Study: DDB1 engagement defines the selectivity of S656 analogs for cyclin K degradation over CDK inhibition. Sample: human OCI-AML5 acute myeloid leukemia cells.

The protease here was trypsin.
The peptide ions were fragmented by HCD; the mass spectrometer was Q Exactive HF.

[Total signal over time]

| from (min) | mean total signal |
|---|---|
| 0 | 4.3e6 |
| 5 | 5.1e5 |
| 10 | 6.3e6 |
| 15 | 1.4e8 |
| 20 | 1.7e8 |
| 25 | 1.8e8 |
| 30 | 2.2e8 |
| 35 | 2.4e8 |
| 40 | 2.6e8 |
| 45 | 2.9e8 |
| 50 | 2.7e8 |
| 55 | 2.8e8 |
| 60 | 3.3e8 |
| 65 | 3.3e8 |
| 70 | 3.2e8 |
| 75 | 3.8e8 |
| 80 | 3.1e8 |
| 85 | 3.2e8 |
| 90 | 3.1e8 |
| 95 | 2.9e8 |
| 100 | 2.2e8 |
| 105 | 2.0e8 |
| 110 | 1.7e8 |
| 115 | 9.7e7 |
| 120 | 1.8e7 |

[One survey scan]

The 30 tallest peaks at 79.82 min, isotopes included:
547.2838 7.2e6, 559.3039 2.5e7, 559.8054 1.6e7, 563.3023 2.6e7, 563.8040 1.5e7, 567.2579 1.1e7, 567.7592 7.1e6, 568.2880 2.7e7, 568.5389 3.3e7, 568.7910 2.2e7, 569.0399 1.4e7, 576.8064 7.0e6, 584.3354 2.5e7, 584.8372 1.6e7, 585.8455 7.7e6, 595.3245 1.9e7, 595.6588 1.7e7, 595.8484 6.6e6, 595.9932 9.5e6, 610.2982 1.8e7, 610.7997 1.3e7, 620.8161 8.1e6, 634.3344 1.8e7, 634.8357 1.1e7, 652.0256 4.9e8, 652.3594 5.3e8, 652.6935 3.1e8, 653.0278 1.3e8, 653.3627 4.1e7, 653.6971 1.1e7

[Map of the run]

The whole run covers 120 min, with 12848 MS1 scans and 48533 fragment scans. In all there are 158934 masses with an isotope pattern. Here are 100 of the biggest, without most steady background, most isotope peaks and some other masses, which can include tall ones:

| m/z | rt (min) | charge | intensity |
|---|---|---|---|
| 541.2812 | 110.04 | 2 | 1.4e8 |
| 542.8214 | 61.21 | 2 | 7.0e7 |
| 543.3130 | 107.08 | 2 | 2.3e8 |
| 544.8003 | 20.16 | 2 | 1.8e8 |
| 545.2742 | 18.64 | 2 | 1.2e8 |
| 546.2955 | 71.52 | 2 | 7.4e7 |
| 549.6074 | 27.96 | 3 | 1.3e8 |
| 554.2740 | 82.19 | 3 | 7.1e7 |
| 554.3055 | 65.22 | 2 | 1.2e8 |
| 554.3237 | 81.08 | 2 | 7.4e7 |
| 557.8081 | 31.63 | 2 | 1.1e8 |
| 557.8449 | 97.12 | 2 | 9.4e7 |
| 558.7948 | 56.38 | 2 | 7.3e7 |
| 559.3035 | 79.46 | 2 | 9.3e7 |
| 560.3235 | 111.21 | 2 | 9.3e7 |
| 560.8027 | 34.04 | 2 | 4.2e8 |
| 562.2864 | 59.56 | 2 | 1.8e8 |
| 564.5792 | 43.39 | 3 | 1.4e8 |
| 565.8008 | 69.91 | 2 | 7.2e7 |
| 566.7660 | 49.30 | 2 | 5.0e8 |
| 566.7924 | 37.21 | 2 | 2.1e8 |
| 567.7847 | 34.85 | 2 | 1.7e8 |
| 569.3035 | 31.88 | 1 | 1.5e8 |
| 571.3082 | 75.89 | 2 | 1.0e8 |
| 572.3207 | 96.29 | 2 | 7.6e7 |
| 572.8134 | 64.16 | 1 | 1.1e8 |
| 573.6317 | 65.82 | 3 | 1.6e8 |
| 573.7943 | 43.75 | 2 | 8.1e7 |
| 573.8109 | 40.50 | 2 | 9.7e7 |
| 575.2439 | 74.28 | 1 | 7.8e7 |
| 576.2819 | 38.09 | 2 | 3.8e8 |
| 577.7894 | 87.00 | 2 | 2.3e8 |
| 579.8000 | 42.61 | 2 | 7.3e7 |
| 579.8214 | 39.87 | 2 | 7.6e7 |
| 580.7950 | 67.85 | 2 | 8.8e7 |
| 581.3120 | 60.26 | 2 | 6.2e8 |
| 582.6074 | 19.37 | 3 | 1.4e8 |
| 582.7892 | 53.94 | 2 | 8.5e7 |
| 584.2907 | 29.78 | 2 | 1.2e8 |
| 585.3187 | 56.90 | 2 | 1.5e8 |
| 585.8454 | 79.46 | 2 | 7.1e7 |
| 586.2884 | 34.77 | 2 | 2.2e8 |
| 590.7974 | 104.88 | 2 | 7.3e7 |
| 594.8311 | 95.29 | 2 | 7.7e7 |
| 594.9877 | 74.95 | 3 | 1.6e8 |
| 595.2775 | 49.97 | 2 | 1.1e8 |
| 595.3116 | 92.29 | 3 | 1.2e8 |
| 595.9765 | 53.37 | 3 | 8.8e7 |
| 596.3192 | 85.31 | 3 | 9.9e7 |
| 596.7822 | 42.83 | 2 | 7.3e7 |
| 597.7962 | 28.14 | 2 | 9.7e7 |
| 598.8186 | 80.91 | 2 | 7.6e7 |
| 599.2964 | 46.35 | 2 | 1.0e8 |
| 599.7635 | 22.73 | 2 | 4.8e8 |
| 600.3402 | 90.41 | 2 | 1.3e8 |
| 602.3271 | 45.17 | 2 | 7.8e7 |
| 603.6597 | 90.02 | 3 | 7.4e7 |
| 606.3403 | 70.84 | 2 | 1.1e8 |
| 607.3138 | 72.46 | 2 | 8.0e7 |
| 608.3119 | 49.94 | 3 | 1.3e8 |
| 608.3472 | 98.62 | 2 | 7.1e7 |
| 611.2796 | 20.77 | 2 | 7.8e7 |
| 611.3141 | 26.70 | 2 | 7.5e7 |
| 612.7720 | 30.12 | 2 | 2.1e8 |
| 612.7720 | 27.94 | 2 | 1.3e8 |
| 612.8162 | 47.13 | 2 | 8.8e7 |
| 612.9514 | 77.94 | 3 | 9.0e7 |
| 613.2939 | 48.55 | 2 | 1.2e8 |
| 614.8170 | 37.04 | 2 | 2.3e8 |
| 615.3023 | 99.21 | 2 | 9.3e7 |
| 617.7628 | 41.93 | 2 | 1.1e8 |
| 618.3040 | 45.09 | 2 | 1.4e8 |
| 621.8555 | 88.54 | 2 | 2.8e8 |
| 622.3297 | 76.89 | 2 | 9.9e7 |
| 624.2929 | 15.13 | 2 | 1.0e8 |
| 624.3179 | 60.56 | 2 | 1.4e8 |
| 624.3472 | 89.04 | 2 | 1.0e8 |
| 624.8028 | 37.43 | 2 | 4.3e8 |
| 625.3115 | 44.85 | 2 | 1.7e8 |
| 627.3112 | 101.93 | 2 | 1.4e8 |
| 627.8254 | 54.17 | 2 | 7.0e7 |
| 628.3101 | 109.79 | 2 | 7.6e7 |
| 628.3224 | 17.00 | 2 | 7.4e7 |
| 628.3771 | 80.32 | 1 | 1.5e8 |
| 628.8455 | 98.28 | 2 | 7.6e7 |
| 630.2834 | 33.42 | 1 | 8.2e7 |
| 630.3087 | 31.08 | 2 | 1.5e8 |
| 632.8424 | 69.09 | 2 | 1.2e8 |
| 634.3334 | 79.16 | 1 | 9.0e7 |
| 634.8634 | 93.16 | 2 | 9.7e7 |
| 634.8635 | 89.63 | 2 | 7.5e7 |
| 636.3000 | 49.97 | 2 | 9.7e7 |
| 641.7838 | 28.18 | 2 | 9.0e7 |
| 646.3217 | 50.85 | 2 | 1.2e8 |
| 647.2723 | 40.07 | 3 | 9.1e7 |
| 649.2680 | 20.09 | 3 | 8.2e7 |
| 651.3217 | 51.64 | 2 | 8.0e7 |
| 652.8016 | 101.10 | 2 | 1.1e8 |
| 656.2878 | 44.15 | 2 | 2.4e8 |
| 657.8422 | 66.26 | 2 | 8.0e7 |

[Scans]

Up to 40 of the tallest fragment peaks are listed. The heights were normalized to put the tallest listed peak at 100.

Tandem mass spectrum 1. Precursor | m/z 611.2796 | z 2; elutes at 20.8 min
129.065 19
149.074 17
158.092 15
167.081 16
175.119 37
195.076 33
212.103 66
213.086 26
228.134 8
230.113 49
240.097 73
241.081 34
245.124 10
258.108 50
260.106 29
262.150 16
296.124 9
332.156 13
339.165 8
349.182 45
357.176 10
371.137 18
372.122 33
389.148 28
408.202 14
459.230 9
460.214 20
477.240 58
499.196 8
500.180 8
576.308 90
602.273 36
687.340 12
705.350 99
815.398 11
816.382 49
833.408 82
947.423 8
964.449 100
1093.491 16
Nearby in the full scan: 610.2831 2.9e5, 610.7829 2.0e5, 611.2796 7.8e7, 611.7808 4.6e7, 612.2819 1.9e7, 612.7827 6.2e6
Proposed peptide: QEMQEVQSSR (99%)
Peak labels:
| m/z | ion |
|---|---|
| 964.449 | y8+ |
| 705.350 | y6+ |
| 576.308 | y5+ |
| 833.408 | y7+ |
| 240.097 | b2-H2O+ |
| 477.240 | y4+ |
| 258.108 | b2+ |
| 816.382 | y7-NH3+ |
| 230.113 | a2+ |
| 349.182 | y3+ |
| 175.119 | y1+ |
| 602.273 | parent-H2O++ |
| 241.081 | b2-NH3+ |
| 372.122 | b3-NH3+ |
| 260.106 | internal MQ |
| 389.148 | b3+ |
| 460.214 | y4-NH3+ |
| 371.137 | b3-H2O+ |
| 262.150 | y2+ |
| 1093.491 | y9+ |
| 158.092 | y1-NH3+ |
| 408.202 | y7-H2O++ |
| 332.156 | y3-NH3+ |
| 687.340 | y6-H2O+ |
| 815.398 | y7-H2O+ |
| 245.124 | y2-NH3+ |
| 357.176 | internal QEV |
| 459.230 | y4-H2O+ |
| 947.423 | y8-NH3+ |
| 500.180 | b4-NH3+ |
| 499.196 | b4-H2O+ |
| 339.165 | internal QEV-H2O |
| 228.134 | internal VQ |

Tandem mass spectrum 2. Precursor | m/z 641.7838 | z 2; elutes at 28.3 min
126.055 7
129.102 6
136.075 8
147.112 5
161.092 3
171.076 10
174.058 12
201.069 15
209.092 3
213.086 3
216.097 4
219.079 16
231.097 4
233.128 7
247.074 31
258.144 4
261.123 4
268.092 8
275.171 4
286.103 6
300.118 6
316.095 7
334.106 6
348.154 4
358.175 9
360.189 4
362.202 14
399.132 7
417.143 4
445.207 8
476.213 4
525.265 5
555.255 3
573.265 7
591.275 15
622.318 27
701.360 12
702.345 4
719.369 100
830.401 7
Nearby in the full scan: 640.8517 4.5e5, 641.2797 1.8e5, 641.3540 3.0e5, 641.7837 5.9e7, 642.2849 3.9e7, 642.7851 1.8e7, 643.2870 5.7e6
Proposed peptide: MDSTEPPYSQK (99%)
Peak labels:
| m/z | ion |
|---|---|
| 719.369 | y6+ |
| 247.074 | b2+ |
| 622.318 | y5+ |
| 219.079 | a2+ |
| 362.202 | y3+ |
| 701.360 | y6-H2O+ |
| 358.175 | internal PPY |
| 445.207 | internal PPYS |
| 136.075 | imm(Y) |
| 573.265 | internal PPYSQ |
| 316.095 | b3-H2O+ |
| 830.401 | y7-H2O+ |
| 233.128 | internal PY-CO |
| 334.106 | b3+ |
| 129.102 | y1-H2O+ |
| 147.112 | y1+ |
| 525.265 | y4+ |
| 258.144 | y2-NH3+ |
| 261.123 | internal PY |
| 702.345 | y6-NH3+ |
| 348.154 | internal PYS |
| 417.143 | b4-H2O+ |
| 216.097 | internal SQ |
| 231.097 | internal TE |
| 275.171 | y2+ |
| 476.213 | internal PYSQ |
| 360.189 | y6++ |
| 213.086 | internal TE-H2O |

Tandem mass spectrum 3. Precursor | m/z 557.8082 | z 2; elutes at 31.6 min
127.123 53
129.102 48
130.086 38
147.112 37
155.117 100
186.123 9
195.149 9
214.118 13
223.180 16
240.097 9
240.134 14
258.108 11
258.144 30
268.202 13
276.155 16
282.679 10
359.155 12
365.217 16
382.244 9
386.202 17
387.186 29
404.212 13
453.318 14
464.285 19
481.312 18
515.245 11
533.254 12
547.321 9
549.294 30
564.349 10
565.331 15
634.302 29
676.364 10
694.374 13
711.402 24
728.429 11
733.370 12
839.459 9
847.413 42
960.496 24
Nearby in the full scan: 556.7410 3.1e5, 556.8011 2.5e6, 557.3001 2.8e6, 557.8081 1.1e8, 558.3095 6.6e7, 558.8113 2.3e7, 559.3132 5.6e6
Proposed peptide: [Delta:H(2)C(2)]-KLNVTEQEK (90%)
Peak labels:
| m/z | ion |
|---|---|
| 155.117 | b1+ |
| 127.123 | a1+ |
| 129.102 | y1-H2O+ |
| 847.413 | y7+ |
| 130.086 | y1-NH3+ |
| 147.112 | y1+ |
| 258.144 | y2-H2O+ |
| 549.294 | parent-NH3++ |
| 634.302 | y5+ |
| 387.186 | y3-NH3+ |
| 711.402 | b6+ |
| 960.496 | y8+ |
| 464.285 | b4-NH3+ |
| 481.312 | b4+ |
| 386.202 | y3-H2O+ |
| 365.217 | b3-NH3+ |
| 276.155 | y2+ |
| 565.331 | b5-NH3+ |
| 453.318 | a4+ |
| 404.212 | y3+ |
| 268.202 | b2+ |
| 694.374 | b6-NH3+ |
| 214.118 | internal NV |
| 733.370 | y6+ |
| 533.254 | y4+ |
| 359.155 | internal TEQ |
| 258.108 | internal EQ |
| 515.245 | y4-H2O+ |
| 282.679 | b5-H2O++ |
| 564.349 | b5-H2O+ |
| 382.244 | b3+ |
| 839.459 | b7+ |
| 240.097 | internal EQ-H2O |
| 186.123 | internal NV-CO |

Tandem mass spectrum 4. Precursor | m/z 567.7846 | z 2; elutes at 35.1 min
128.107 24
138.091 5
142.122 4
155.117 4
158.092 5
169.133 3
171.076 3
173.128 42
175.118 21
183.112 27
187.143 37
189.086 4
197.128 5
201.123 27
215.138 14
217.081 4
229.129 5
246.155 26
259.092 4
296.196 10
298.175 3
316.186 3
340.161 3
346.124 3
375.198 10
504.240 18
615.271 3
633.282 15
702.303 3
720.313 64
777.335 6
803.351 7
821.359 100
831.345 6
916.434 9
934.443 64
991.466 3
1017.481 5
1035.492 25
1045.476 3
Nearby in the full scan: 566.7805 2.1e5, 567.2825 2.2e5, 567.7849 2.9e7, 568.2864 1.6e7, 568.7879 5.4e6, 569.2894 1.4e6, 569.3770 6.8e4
Proposed peptide: VTLTSEEEAR (99%)
Peak labels:
| m/z | ion |
|---|---|
| 821.359 | y7+ |
| 720.313 | y6+ |
| 934.443 | y8+ |
| 173.128 | a2+ |
| 187.143 | internal TL-CO |
| 201.123 | b2+ |
| 183.112 | b2-H2O+ |
| 246.155 | y2+ |
| 1035.492 | y9+ |
| 175.118 | y1+ |
| 504.240 | y4+ |
| 633.282 | y5+ |
| 215.138 | internal TL |
| 296.196 | b3-H2O+ |
| 375.198 | y3+ |
| 916.434 | y8-H2O+ |
| 803.351 | y7-H2O+ |
| 158.092 | y1-NH3+ |
| 197.128 | internal TL-H2O |
| 229.129 | y2-NH3+ |
| 1017.481 | y9-H2O+ |
| 217.081 | internal SE |
| 259.092 | internal EE |
| 189.086 | internal TS |
| 346.124 | internal SEE |
| 702.303 | y6-H2O+ |
| 615.271 | y5-H2O+ |
| 316.186 | internal TLT |
| 171.076 | internal TS-H2O |
| 298.175 | internal TLT-H2O |

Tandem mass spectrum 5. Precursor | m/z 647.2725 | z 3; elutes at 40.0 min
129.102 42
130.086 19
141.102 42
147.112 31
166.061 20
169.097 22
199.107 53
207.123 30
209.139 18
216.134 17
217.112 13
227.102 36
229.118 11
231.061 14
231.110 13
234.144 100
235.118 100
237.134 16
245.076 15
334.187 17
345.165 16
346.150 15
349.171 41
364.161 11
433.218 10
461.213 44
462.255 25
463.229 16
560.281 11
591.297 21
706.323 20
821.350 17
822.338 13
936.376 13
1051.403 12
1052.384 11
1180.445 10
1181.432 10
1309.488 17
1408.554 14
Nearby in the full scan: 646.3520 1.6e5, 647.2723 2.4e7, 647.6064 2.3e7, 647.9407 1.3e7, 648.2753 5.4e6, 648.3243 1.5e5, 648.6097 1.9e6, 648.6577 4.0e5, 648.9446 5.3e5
Proposed peptide: APEPHVEEDDDDELDSK (99%)
Peak labels:
| m/z | ion |
|---|---|
| 234.144 | y2+ |
| 235.118 | internal PH |
| 199.107 | internal PE-CO |
| 461.213 | internal PEPH |
| 129.102 | y1-H2O+ |
| 141.102 | a2+ |
| 349.171 | y3+ |
| 227.102 | internal PE |
| 147.112 | y1+ |
| 207.123 | internal PH-CO |
| 462.255 | y4+ |
| 169.097 | b2+ |
| 591.297 | y5+ |
| 706.323 | y6+ |
| 130.086 | y1-NH3+ |
| 209.139 | internal HV-CO |
| 1309.488 | y11+ |
| 334.187 | internal PHV |
| 821.350 | y7+ |
| 216.134 | y2-H2O+ |
| 237.134 | internal HV |
| 463.229 | internal EPHV |
| 245.076 | internal ED |
| 346.150 | internal EPH-H2O |
| 231.061 | internal DD |
| 1408.554 | y12+ |
| 936.376 | y8+ |
| 1051.403 | y9+ |
| 560.281 | internal PEPHV |
| 229.118 | internal VE |
| 364.161 | internal EPH |
| 1180.445 | y10+ |

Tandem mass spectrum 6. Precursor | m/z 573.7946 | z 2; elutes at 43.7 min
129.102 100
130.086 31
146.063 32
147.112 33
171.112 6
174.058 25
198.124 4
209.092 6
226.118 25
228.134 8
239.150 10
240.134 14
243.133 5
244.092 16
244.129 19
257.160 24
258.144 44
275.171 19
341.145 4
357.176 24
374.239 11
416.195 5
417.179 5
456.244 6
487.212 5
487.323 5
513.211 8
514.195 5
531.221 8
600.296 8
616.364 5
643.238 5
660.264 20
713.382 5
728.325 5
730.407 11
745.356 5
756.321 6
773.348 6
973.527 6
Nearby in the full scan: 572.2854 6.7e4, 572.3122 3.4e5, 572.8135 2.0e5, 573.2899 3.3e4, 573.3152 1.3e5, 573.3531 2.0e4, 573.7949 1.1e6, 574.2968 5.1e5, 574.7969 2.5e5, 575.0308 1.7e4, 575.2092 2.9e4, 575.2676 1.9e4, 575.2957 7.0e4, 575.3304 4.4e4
Proposed peptide: [Acetyl]-MDKNELVQK (99%)
Peak labels:
| m/z | ion |
|---|---|
| 129.102 | y1-H2O+ |
| 258.144 | y2-NH3+ |
| 147.112 | y1+ |
| 146.063 | a1+ |
| 130.086 | y1-NH3+ |
| 174.058 | b1+ |
| 357.176 | internal NEL |
| 257.160 | y2-H2O+ |
| 660.264 | b5+ |
| 275.171 | y2+ |
| 244.129 | internal DK |
| 244.092 | internal NE |
| 730.407 | y6+ |
| 374.239 | y3+ |
| 228.134 | internal VQ |
| 513.211 | b4-H2O+ |
| 531.221 | b4+ |
| 973.527 | y8+ |
| 756.321 | b6-NH3+ |
| 456.244 | internal NELV |
| 773.348 | b6+ |
| 643.238 | b5-NH3+ |
| 487.212 | internal DKNE |
| 745.356 | a6+ |
| 514.195 | b4-NH3+ |
| 487.323 | y4+ |
| 243.133 | internal EL |
| 616.364 | y5+ |
| 713.382 | y6-NH3+ |
| 417.179 | b3+ |

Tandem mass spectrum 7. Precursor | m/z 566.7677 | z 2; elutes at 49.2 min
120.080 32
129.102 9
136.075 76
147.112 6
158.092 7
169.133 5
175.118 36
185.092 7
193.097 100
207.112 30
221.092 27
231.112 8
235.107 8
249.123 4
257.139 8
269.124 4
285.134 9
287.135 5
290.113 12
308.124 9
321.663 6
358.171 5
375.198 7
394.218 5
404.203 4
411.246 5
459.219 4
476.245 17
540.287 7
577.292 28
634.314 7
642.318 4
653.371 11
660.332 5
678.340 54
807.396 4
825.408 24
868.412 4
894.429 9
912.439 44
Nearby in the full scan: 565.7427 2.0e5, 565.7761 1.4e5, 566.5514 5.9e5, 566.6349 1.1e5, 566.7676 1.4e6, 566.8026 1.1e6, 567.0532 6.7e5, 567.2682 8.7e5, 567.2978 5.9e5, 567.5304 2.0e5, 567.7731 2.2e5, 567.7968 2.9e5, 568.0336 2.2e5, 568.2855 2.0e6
Proposed peptide: GYSFTTTAER (99%)
Peak labels:
| m/z | ion |
|---|---|
| 193.097 | a2+ |
| 136.075 | imm(Y) |
| 678.340 | y6+ |
| 912.439 | y8+ |
| 175.118 | y1+ |
| 120.080 | imm(F) |
| 207.112 | internal SF-CO |
| 577.292 | y5+ |
| 221.092 | b2+ |
| 825.408 | y7+ |
| 476.245 | y4+ |
| 290.113 | b3-H2O+ |
| 894.429 | y8-H2O+ |
| 308.124 | b3+ |
| 231.112 | internal FT-H2O |
| 235.107 | internal SF |
| 375.198 | y3+ |
| 158.092 | y1-NH3+ |
| 358.171 | y3-NH3+ |
| 287.135 | y2-NH3+ |
| 660.332 | y6-H2O+ |
| 807.396 | y7-H2O+ |
| 459.219 | y4-NH3+ |
| 249.123 | internal FT |
| 404.203 | y7-H2O++ |

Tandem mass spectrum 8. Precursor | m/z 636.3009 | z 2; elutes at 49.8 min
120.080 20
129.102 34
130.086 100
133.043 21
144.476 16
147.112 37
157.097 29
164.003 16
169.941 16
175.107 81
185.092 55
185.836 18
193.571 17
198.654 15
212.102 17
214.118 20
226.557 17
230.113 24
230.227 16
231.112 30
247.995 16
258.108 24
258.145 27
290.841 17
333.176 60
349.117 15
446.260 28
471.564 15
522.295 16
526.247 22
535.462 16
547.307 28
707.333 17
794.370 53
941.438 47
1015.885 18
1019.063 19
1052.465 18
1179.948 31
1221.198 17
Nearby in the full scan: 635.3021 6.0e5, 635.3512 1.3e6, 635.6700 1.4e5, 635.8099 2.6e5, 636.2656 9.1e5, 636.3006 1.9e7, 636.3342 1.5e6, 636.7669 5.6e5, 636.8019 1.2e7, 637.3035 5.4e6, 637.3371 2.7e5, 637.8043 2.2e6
Proposed peptide: TTQFSC[Carbamidomethyl]TLGEK (99%)
Peak labels:
| m/z | ion |
|---|---|
| 130.086 | y1-NH3+ |
| 175.107 | a2+ |
| 333.176 | y3+ |
| 185.092 | b2-H2O+ |
| 794.370 | y7+ |
| 941.438 | y8+ |
| 147.112 | y1+ |
| 129.102 | y1-H2O+ |
| 446.260 | y4+ |
| 547.307 | y5+ |
| 258.145 | y2-H2O+ |
| 230.113 | internal TQ |
| 526.247 | y9-H2O++ |
| 133.043 | imm(C(cam)) |
| 120.080 | imm(F) |
| 1052.465 | y9-NH3+ |
| 212.102 | internal TQ-H2O |
| 707.333 | y6+ |
| 349.117 | internal SC[Carbamidomethyl]T |

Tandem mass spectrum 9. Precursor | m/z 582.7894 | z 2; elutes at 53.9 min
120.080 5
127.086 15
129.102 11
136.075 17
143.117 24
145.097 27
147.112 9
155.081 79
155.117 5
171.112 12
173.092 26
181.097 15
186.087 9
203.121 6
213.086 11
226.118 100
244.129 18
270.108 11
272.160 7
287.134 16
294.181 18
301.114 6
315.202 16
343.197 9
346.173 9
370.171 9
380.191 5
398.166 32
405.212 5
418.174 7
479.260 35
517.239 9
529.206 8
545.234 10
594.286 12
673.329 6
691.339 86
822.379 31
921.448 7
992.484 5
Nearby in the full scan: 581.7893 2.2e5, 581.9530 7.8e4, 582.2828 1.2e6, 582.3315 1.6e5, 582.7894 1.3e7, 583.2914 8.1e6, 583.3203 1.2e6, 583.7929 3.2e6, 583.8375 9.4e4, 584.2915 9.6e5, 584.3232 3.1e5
Proposed peptide: ATAVMPDGQFK (99%)
Peak labels:
| m/z | ion |
|---|---|
| 226.118 | b3-H2O+ |
| 691.339 | y6+ |
| 155.081 | b2-H2O+ |
| 479.260 | y4+ |
| 398.166 | internal PDGQ |
| 822.379 | y7+ |
| 145.097 | a2+ |
| 173.092 | b2+ |
| 143.117 | internal AV-CO |
| 294.181 | y2+ |
| 244.129 | b3+ |
| 315.202 | a4+ |
| 594.286 | y5+ |
| 171.112 | internal AV |
| 129.102 | y1-H2O+ |
| 213.086 | internal PD |
| 270.108 | internal PDG |
| 545.234 | internal PDGQF |
| 346.173 | y6++ |
| 343.197 | b4+ |
| 147.112 | y1+ |
| 186.087 | internal GQ |
| 272.160 | internal TAV |
| 921.448 | y8+ |
| 301.114 | internal DGQ |
| 673.329 | y6-H2O+ |
| 120.080 | imm(F) |
| 992.484 | y9+ |
| 405.212 | y3-NH3+ |

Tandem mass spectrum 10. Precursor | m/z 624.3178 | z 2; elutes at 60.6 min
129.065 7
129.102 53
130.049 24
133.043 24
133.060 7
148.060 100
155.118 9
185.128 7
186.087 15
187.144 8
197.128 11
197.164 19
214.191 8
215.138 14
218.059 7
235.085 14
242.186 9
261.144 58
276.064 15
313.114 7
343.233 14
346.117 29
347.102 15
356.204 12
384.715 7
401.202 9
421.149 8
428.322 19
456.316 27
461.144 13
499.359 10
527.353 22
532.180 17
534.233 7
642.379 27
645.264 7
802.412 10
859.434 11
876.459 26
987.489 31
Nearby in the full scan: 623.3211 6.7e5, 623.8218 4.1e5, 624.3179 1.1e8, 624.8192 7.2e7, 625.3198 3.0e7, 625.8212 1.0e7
Proposed peptide: KITIADC[Carbamidomethyl]GQLE (99%)
Peak labels:
| m/z | ion |
|---|---|
| 148.060 | y1+ |
| 261.144 | y2+ |
| 987.489 | b9+ |
| 346.117 | internal C[Carbamidomethyl]GQ |
| 642.379 | b6+ |
| 456.316 | b4+ |
| 133.043 | imm(C(cam)) |
| 130.049 | y1-H2O+ |
| 527.353 | b5+ |
| 428.322 | a4+ |
| 347.102 | internal ADC[Carbamidomethyl] |
| 186.087 | internal GQ |
| 276.064 | internal DC[Carbamidomethyl] |
| 343.233 | b3+ |
| 215.138 | internal IT |
| 461.144 | internal DC[Carbamidomethyl]GQ |
| 859.434 | b8+ |
| 197.128 | internal IT-H2O |
| 499.359 | a5+ |
| 802.412 | b7+ |
| 401.202 | internal TIAD |
| 242.186 | b2+ |
| 214.191 | a2+ |
| 187.144 | internal IT-CO |
| 185.128 | internal IA |
| 218.059 | internal C[Carbamidomethyl]G |

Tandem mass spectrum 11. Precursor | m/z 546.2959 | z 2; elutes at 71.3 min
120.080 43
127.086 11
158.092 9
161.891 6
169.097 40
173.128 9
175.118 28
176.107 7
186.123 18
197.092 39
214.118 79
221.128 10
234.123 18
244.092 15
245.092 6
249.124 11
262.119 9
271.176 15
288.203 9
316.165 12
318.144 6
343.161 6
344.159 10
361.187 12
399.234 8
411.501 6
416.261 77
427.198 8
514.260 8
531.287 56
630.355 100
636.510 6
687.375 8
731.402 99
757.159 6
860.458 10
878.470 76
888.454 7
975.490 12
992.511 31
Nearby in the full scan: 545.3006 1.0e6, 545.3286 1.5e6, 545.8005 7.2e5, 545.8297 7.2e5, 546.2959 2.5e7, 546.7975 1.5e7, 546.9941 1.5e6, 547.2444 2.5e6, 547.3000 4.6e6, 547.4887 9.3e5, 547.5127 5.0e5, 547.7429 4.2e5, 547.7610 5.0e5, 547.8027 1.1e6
Proposed peptide: VNFTVDQIR (99%)
Peak labels:
| m/z | ion |
|---|---|
| 630.355 | y5+ |
| 731.402 | y6+ |
| 214.118 | b2+ |
| 416.261 | y3+ |
| 878.470 | y7+ |
| 531.287 | y4+ |
| 120.080 | imm(F) |
| 197.092 | b2-NH3+ |
| 992.511 | y8+ |
| 175.118 | y1+ |
| 186.123 | a2+ |
| 234.123 | internal NF-CO |
| 244.092 | internal DQ |
| 271.176 | y2-NH3+ |
| 361.187 | b3+ |
| 975.490 | y8-NH3+ |
| 249.124 | internal FT |
| 344.159 | b3-NH3+ |
| 860.458 | y7-H2O+ |
| 221.128 | internal FT-CO |
| 262.119 | internal NF |
| 288.203 | y2+ |
| 158.092 | y1-NH3+ |
| 514.260 | y4-NH3+ |
| 399.234 | y3-NH3+ |
| 343.161 | internal VDQ |

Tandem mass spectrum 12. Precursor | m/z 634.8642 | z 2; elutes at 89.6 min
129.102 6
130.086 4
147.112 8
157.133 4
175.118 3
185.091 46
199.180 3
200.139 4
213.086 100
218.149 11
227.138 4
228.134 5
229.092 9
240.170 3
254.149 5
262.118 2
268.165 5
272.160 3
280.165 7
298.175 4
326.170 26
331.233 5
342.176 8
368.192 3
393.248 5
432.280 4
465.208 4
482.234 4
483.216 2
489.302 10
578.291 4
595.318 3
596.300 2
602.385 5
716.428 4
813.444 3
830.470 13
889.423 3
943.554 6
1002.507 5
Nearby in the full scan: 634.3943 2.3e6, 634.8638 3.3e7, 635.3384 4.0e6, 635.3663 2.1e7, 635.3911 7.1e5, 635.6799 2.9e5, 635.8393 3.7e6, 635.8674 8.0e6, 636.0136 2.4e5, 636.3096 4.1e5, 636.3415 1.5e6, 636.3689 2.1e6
Proposed peptide: [Delta:H(2)C(2)]-ADLINNLGTIAK (85%)
Peak labels:
| m/z | ion |
|---|---|
| 213.086 | b2+ |
| 185.091 | a2+ |
| 326.170 | b3+ |
| 830.470 | y8+ |
| 218.149 | y2+ |
| 489.302 | y5+ |
| 229.092 | internal NN |
| 342.176 | internal INN |
| 147.112 | y1+ |
| 129.102 | y1-H2O+ |
| 943.554 | y9+ |
| 602.385 | y6+ |
| 254.149 | internal LGT-H2O |
| 331.233 | y3+ |
| 228.134 | internal IN |
| 716.428 | y7+ |
| 130.086 | y1-NH3+ |
| 432.280 | y4+ |
| 200.139 | y2-H2O+ |
| 298.175 | a3+ |
| 813.444 | y8-NH3+ |
| 272.160 | internal LGT |

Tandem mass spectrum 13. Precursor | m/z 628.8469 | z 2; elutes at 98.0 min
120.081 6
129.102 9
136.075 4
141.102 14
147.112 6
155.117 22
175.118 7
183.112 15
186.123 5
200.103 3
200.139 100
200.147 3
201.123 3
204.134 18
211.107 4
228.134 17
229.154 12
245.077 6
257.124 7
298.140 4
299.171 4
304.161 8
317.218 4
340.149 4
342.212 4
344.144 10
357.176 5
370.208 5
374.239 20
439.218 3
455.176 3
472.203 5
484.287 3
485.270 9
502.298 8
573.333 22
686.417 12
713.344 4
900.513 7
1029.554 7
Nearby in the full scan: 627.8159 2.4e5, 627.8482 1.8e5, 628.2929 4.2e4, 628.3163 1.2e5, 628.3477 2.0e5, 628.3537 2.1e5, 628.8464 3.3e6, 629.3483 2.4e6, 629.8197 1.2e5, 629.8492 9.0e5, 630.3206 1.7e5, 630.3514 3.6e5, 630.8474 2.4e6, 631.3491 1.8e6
Proposed peptide: NIEDVIAQGIGK (99%)
Peak labels:
| m/z | ion |
|---|---|
| 200.139 | a2+ |
| 573.333 | y6+ |
| 374.239 | y4+ |
| 204.134 | y2+ |
| 228.134 | b2+ |
| 686.417 | y7+ |
| 344.144 | internal EDV |
| 485.270 | y5-NH3+ |
| 129.102 | y1-H2O+ |
| 502.298 | y5+ |
| 1029.554 | y10+ |
| 257.124 | internal AQG |
| 900.513 | y9+ |
| 245.077 | internal ED |
| 147.112 | y1+ |
| 357.176 | b3+ |
| 370.208 | internal IAQG |
| 472.203 | b4+ |
| 186.123 | y2-H2O+ |
| 299.171 | internal QGI |
| 317.218 | y3+ |
| 211.107 | b2-NH3+ |
| 340.149 | b3-NH3+ |
| 455.176 | b4-NH3+ |
| 200.103 | internal AQ |

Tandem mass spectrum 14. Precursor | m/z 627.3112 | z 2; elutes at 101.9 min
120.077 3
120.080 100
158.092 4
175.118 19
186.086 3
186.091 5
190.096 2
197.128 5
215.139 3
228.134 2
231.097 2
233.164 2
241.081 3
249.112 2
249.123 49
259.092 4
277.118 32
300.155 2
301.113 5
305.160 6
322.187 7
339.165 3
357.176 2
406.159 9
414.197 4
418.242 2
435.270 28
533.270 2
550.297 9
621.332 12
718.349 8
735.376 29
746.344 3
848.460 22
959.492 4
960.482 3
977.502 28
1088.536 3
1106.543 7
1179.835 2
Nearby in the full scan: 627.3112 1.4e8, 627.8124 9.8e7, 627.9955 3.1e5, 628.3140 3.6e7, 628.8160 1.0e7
Proposed peptide: FEELNADLFR (99%)
Peak labels:
| m/z | ion |
|---|---|
| 120.080 | imm(F) |
| 249.123 | a2+ |
| 277.118 | b2+ |
| 735.376 | y6+ |
| 977.502 | y8+ |
| 435.270 | y3+ |
| 848.460 | y7+ |
| 175.118 | y1+ |
| 621.332 | y5+ |
| 406.159 | b3+ |
| 550.297 | y4+ |
| 718.349 | y6-NH3+ |
| 1106.543 | y9+ |
| 322.187 | y2+ |
| 305.160 | y2-NH3+ |
| 301.113 | internal NAD |
| 259.092 | internal EE |
| 158.092 | y1-NH3+ |
| 414.197 | internal LNAD |
| 959.492 | y8-H2O+ |
| 241.081 | internal EE-H2O |
| 339.165 | internal ELN-H2O |
| 960.482 | y8-NH3+ |
| 1088.536 | y9-H2O+ |
| 186.086 | internal NA |
| 231.097 | internal EE-CO |
| 228.134 | internal LN |
| 533.270 | y4-NH3+ |
| 357.176 | internal ELN |
| 418.242 | y3-NH3+ |
| 300.155 | internal ADL |

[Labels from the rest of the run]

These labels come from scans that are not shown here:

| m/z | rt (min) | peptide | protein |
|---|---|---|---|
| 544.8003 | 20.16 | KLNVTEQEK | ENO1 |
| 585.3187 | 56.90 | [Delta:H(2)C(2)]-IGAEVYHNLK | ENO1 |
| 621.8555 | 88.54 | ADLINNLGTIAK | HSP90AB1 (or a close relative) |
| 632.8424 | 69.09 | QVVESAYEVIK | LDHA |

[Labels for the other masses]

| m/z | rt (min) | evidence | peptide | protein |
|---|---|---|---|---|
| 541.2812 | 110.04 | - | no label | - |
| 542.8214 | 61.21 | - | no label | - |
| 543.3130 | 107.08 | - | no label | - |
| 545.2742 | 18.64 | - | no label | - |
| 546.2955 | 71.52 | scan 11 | VNFTVDQIR | EEF2 |
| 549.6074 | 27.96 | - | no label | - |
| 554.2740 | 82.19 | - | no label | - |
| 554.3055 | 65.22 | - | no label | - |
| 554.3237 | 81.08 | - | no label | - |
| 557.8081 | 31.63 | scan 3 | [Delta:H(2)C(2)]-KLNVTEQEK | ENO1 |
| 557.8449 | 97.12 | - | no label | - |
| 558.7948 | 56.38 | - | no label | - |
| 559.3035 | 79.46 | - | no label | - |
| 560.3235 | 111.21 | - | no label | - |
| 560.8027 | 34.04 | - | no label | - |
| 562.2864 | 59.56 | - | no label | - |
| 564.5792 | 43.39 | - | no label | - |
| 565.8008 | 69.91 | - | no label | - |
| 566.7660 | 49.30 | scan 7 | GYSFTTTAER | ACTG1 (or a close relative) |
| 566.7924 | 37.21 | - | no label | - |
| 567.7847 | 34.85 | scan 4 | VTLTSEEEAR | LDHA |
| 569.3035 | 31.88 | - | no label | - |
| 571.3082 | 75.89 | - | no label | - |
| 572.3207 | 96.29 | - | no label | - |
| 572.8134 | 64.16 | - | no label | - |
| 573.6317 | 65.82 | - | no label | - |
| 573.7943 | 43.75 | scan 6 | [Acetyl]-MDKNELVQK | YWHAZ |
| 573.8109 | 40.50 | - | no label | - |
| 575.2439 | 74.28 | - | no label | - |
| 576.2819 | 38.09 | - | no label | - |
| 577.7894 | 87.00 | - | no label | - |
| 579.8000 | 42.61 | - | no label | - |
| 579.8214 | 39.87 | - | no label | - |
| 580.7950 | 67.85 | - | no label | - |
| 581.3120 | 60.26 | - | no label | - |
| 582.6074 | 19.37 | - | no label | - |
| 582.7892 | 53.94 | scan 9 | ATAVMPDGQFK | PRDX1 |
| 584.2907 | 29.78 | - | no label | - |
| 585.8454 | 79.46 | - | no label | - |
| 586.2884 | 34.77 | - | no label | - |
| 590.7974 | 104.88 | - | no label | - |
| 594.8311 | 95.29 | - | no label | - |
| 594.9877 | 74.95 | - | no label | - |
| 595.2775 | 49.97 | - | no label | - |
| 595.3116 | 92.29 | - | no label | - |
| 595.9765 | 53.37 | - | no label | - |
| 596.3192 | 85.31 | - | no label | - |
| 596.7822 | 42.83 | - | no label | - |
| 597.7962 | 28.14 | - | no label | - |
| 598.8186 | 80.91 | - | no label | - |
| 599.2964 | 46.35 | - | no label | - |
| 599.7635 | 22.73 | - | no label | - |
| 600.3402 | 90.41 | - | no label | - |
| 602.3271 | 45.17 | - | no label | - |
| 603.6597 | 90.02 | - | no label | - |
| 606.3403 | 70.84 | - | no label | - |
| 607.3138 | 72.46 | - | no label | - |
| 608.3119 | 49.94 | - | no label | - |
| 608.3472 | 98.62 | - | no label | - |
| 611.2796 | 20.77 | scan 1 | QEMQEVQSSR | HNRNPA2B1 |
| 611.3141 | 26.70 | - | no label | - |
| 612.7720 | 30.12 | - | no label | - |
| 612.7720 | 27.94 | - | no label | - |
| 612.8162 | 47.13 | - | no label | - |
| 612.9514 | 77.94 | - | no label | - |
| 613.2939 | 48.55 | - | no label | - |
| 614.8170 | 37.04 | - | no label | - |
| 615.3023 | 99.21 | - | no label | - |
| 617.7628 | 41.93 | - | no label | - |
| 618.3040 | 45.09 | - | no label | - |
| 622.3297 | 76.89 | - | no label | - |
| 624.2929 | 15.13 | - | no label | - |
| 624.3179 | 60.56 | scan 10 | KITIADC[Carbamidomethyl]GQLE | PPIA |
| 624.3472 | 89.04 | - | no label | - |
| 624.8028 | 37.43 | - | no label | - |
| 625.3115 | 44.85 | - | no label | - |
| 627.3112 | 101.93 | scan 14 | FEELNADLFR | HSPA8 (or a close relative) |
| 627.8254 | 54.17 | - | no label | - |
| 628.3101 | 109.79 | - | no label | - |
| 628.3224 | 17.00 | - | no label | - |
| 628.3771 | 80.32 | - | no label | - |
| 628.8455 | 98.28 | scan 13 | NIEDVIAQGIGK | RPLP2 |
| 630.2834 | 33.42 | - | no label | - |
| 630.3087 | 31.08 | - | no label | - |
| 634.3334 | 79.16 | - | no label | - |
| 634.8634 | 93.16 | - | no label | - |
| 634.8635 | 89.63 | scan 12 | [Delta:H(2)C(2)]-ADLINNLGTIAK | HSP90AB1 (or a close relative) |
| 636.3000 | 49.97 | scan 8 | TTQFSC[Carbamidomethyl]TLGEK | FABP5 |
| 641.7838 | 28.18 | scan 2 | MDSTEPPYSQK | EEF1A1 (or a close relative) |
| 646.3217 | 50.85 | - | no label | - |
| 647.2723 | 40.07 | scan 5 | APEPHVEEDDDDELDSK | ARHGDIB |
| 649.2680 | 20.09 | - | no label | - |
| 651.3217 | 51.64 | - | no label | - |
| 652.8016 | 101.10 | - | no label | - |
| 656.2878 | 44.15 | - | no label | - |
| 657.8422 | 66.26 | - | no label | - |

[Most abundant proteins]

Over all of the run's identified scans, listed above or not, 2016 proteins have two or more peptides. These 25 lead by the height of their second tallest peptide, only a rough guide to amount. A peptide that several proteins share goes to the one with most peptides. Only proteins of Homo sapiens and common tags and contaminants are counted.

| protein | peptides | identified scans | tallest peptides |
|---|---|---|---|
| Actin, cytoplasmic 2 (ACTG1, P63261) (or a close relative) | 19 | 137 | 5.0e8 4.9e8 4.7e8 |
| Heat shock protein HSP 90-beta (HSP90AB1, P08238) | 36 | 171 | 3.0e8 2.8e8 2.2e8 |
| L-lactate dehydrogenase A chain (LDHA, P00338) | 16 | 109 | 2.6e8 1.7e8 1.2e8 |
| Alpha-enolase (ENO1, P06733) | 9 | 51 | 1.8e8 1.5e8 5.6e7 |
| Heat shock cognate 71 kDa protein (HSPA8, P11142) | 31 | 140 | 1.7e8 1.4e8 1.3e8 |
| Peptidyl-prolyl cis-trans isomerase A (PPIA, P62937) | 8 | 75 | 1.4e8 1.1e8 1.1e8 |
| Elongation factor 1-alpha 1 (EEF1A1, P68104) (or a close relative) | 12 | 73 | 2.5e8 9.0e7 3.1e7 |
| Peroxiredoxin-1 (PRDX1, Q06830) | 7 | 37 | 1.0e8 8.5e7 6.8e7 |
| Heat shock protein HSP 90-alpha (HSP90AA1, P07900) | 18 | 105 | 9.8e7 8.3e7 5.8e7 |
| Elongation factor 2 (EEF2, P13639) | 26 | 95 | 1.4e8 8.3e7 7.9e7 |
| Tubulin beta chain (TUBB, P07437) | 21 | 134 | 8.1e7 8.0e7 6.6e7 |
| Heterogeneous nuclear ribonucleoproteins A2/B1 (HNRNPA2B1, P22626) | 12 | 42 | 7.8e7 7.8e7 4.6e7 |
| Fructose-bisphosphate aldolase A (ALDOA, P04075) | 16 | 90 | 1.6e8 5.8e7 4.6e7 |
| Isoform 2 of Tropomyosin alpha-3 chain (TPM3, P06753-2) | 16 | 58 | 5.8e7 5.3e7 3.2e7 |
| 14-3-3 protein zeta/delta (YWHAZ, P63104) | 7 | 30 | 8.1e7 5.3e7 3.0e7 |
| Plastin-2 (LCP1, P13796) | 20 | 73 | 8.2e7 5.0e7 3.4e7 |
| 60 kDa heat shock protein, mitochondrial (HSPD1, P10809) | 11 | 51 | 7.2e7 4.8e7 2.0e7 |
| Eukaryotic initiation factor 4A-I (EIF4A1, P60842) | 16 | 70 | 5.6e7 4.6e7 4.1e7 |
| Purine nucleoside phosphorylase (PNP, P00491) | 12 | 53 | 4.9e7 4.4e7 3.6e7 |
| GTP-binding nuclear protein Ran (RAN, P62826) | 6 | 22 | 5.3e7 4.3e7 2.7e7 |
| Heterogeneous nuclear ribonucleoprotein A1 (HNRNPA1, P09651) | 15 | 99 | 5.1e7 4.0e7 2.9e7 |
| Heat shock protein beta-1 (HSPB1, P04792) | 10 | 47 | 4.5e7 3.8e7 3.8e7 |
| ATP synthase F(1) complex subunit alpha, mitochondrial (ATP5F1A, P25705) | 12 | 33 | 6.1e7 3.8e7 1.3e7 |
| Small ribosomal subunit protein eS6 (RPS6, P62753) | 5 | 16 | 4.9e7 3.8e7 2.6e6 |
| Tubulin alpha-1A chain (TUBA1A, Q71U36) (or a close relative) | 17 | 78 | 5.1e7 3.7e7 3.4e7 |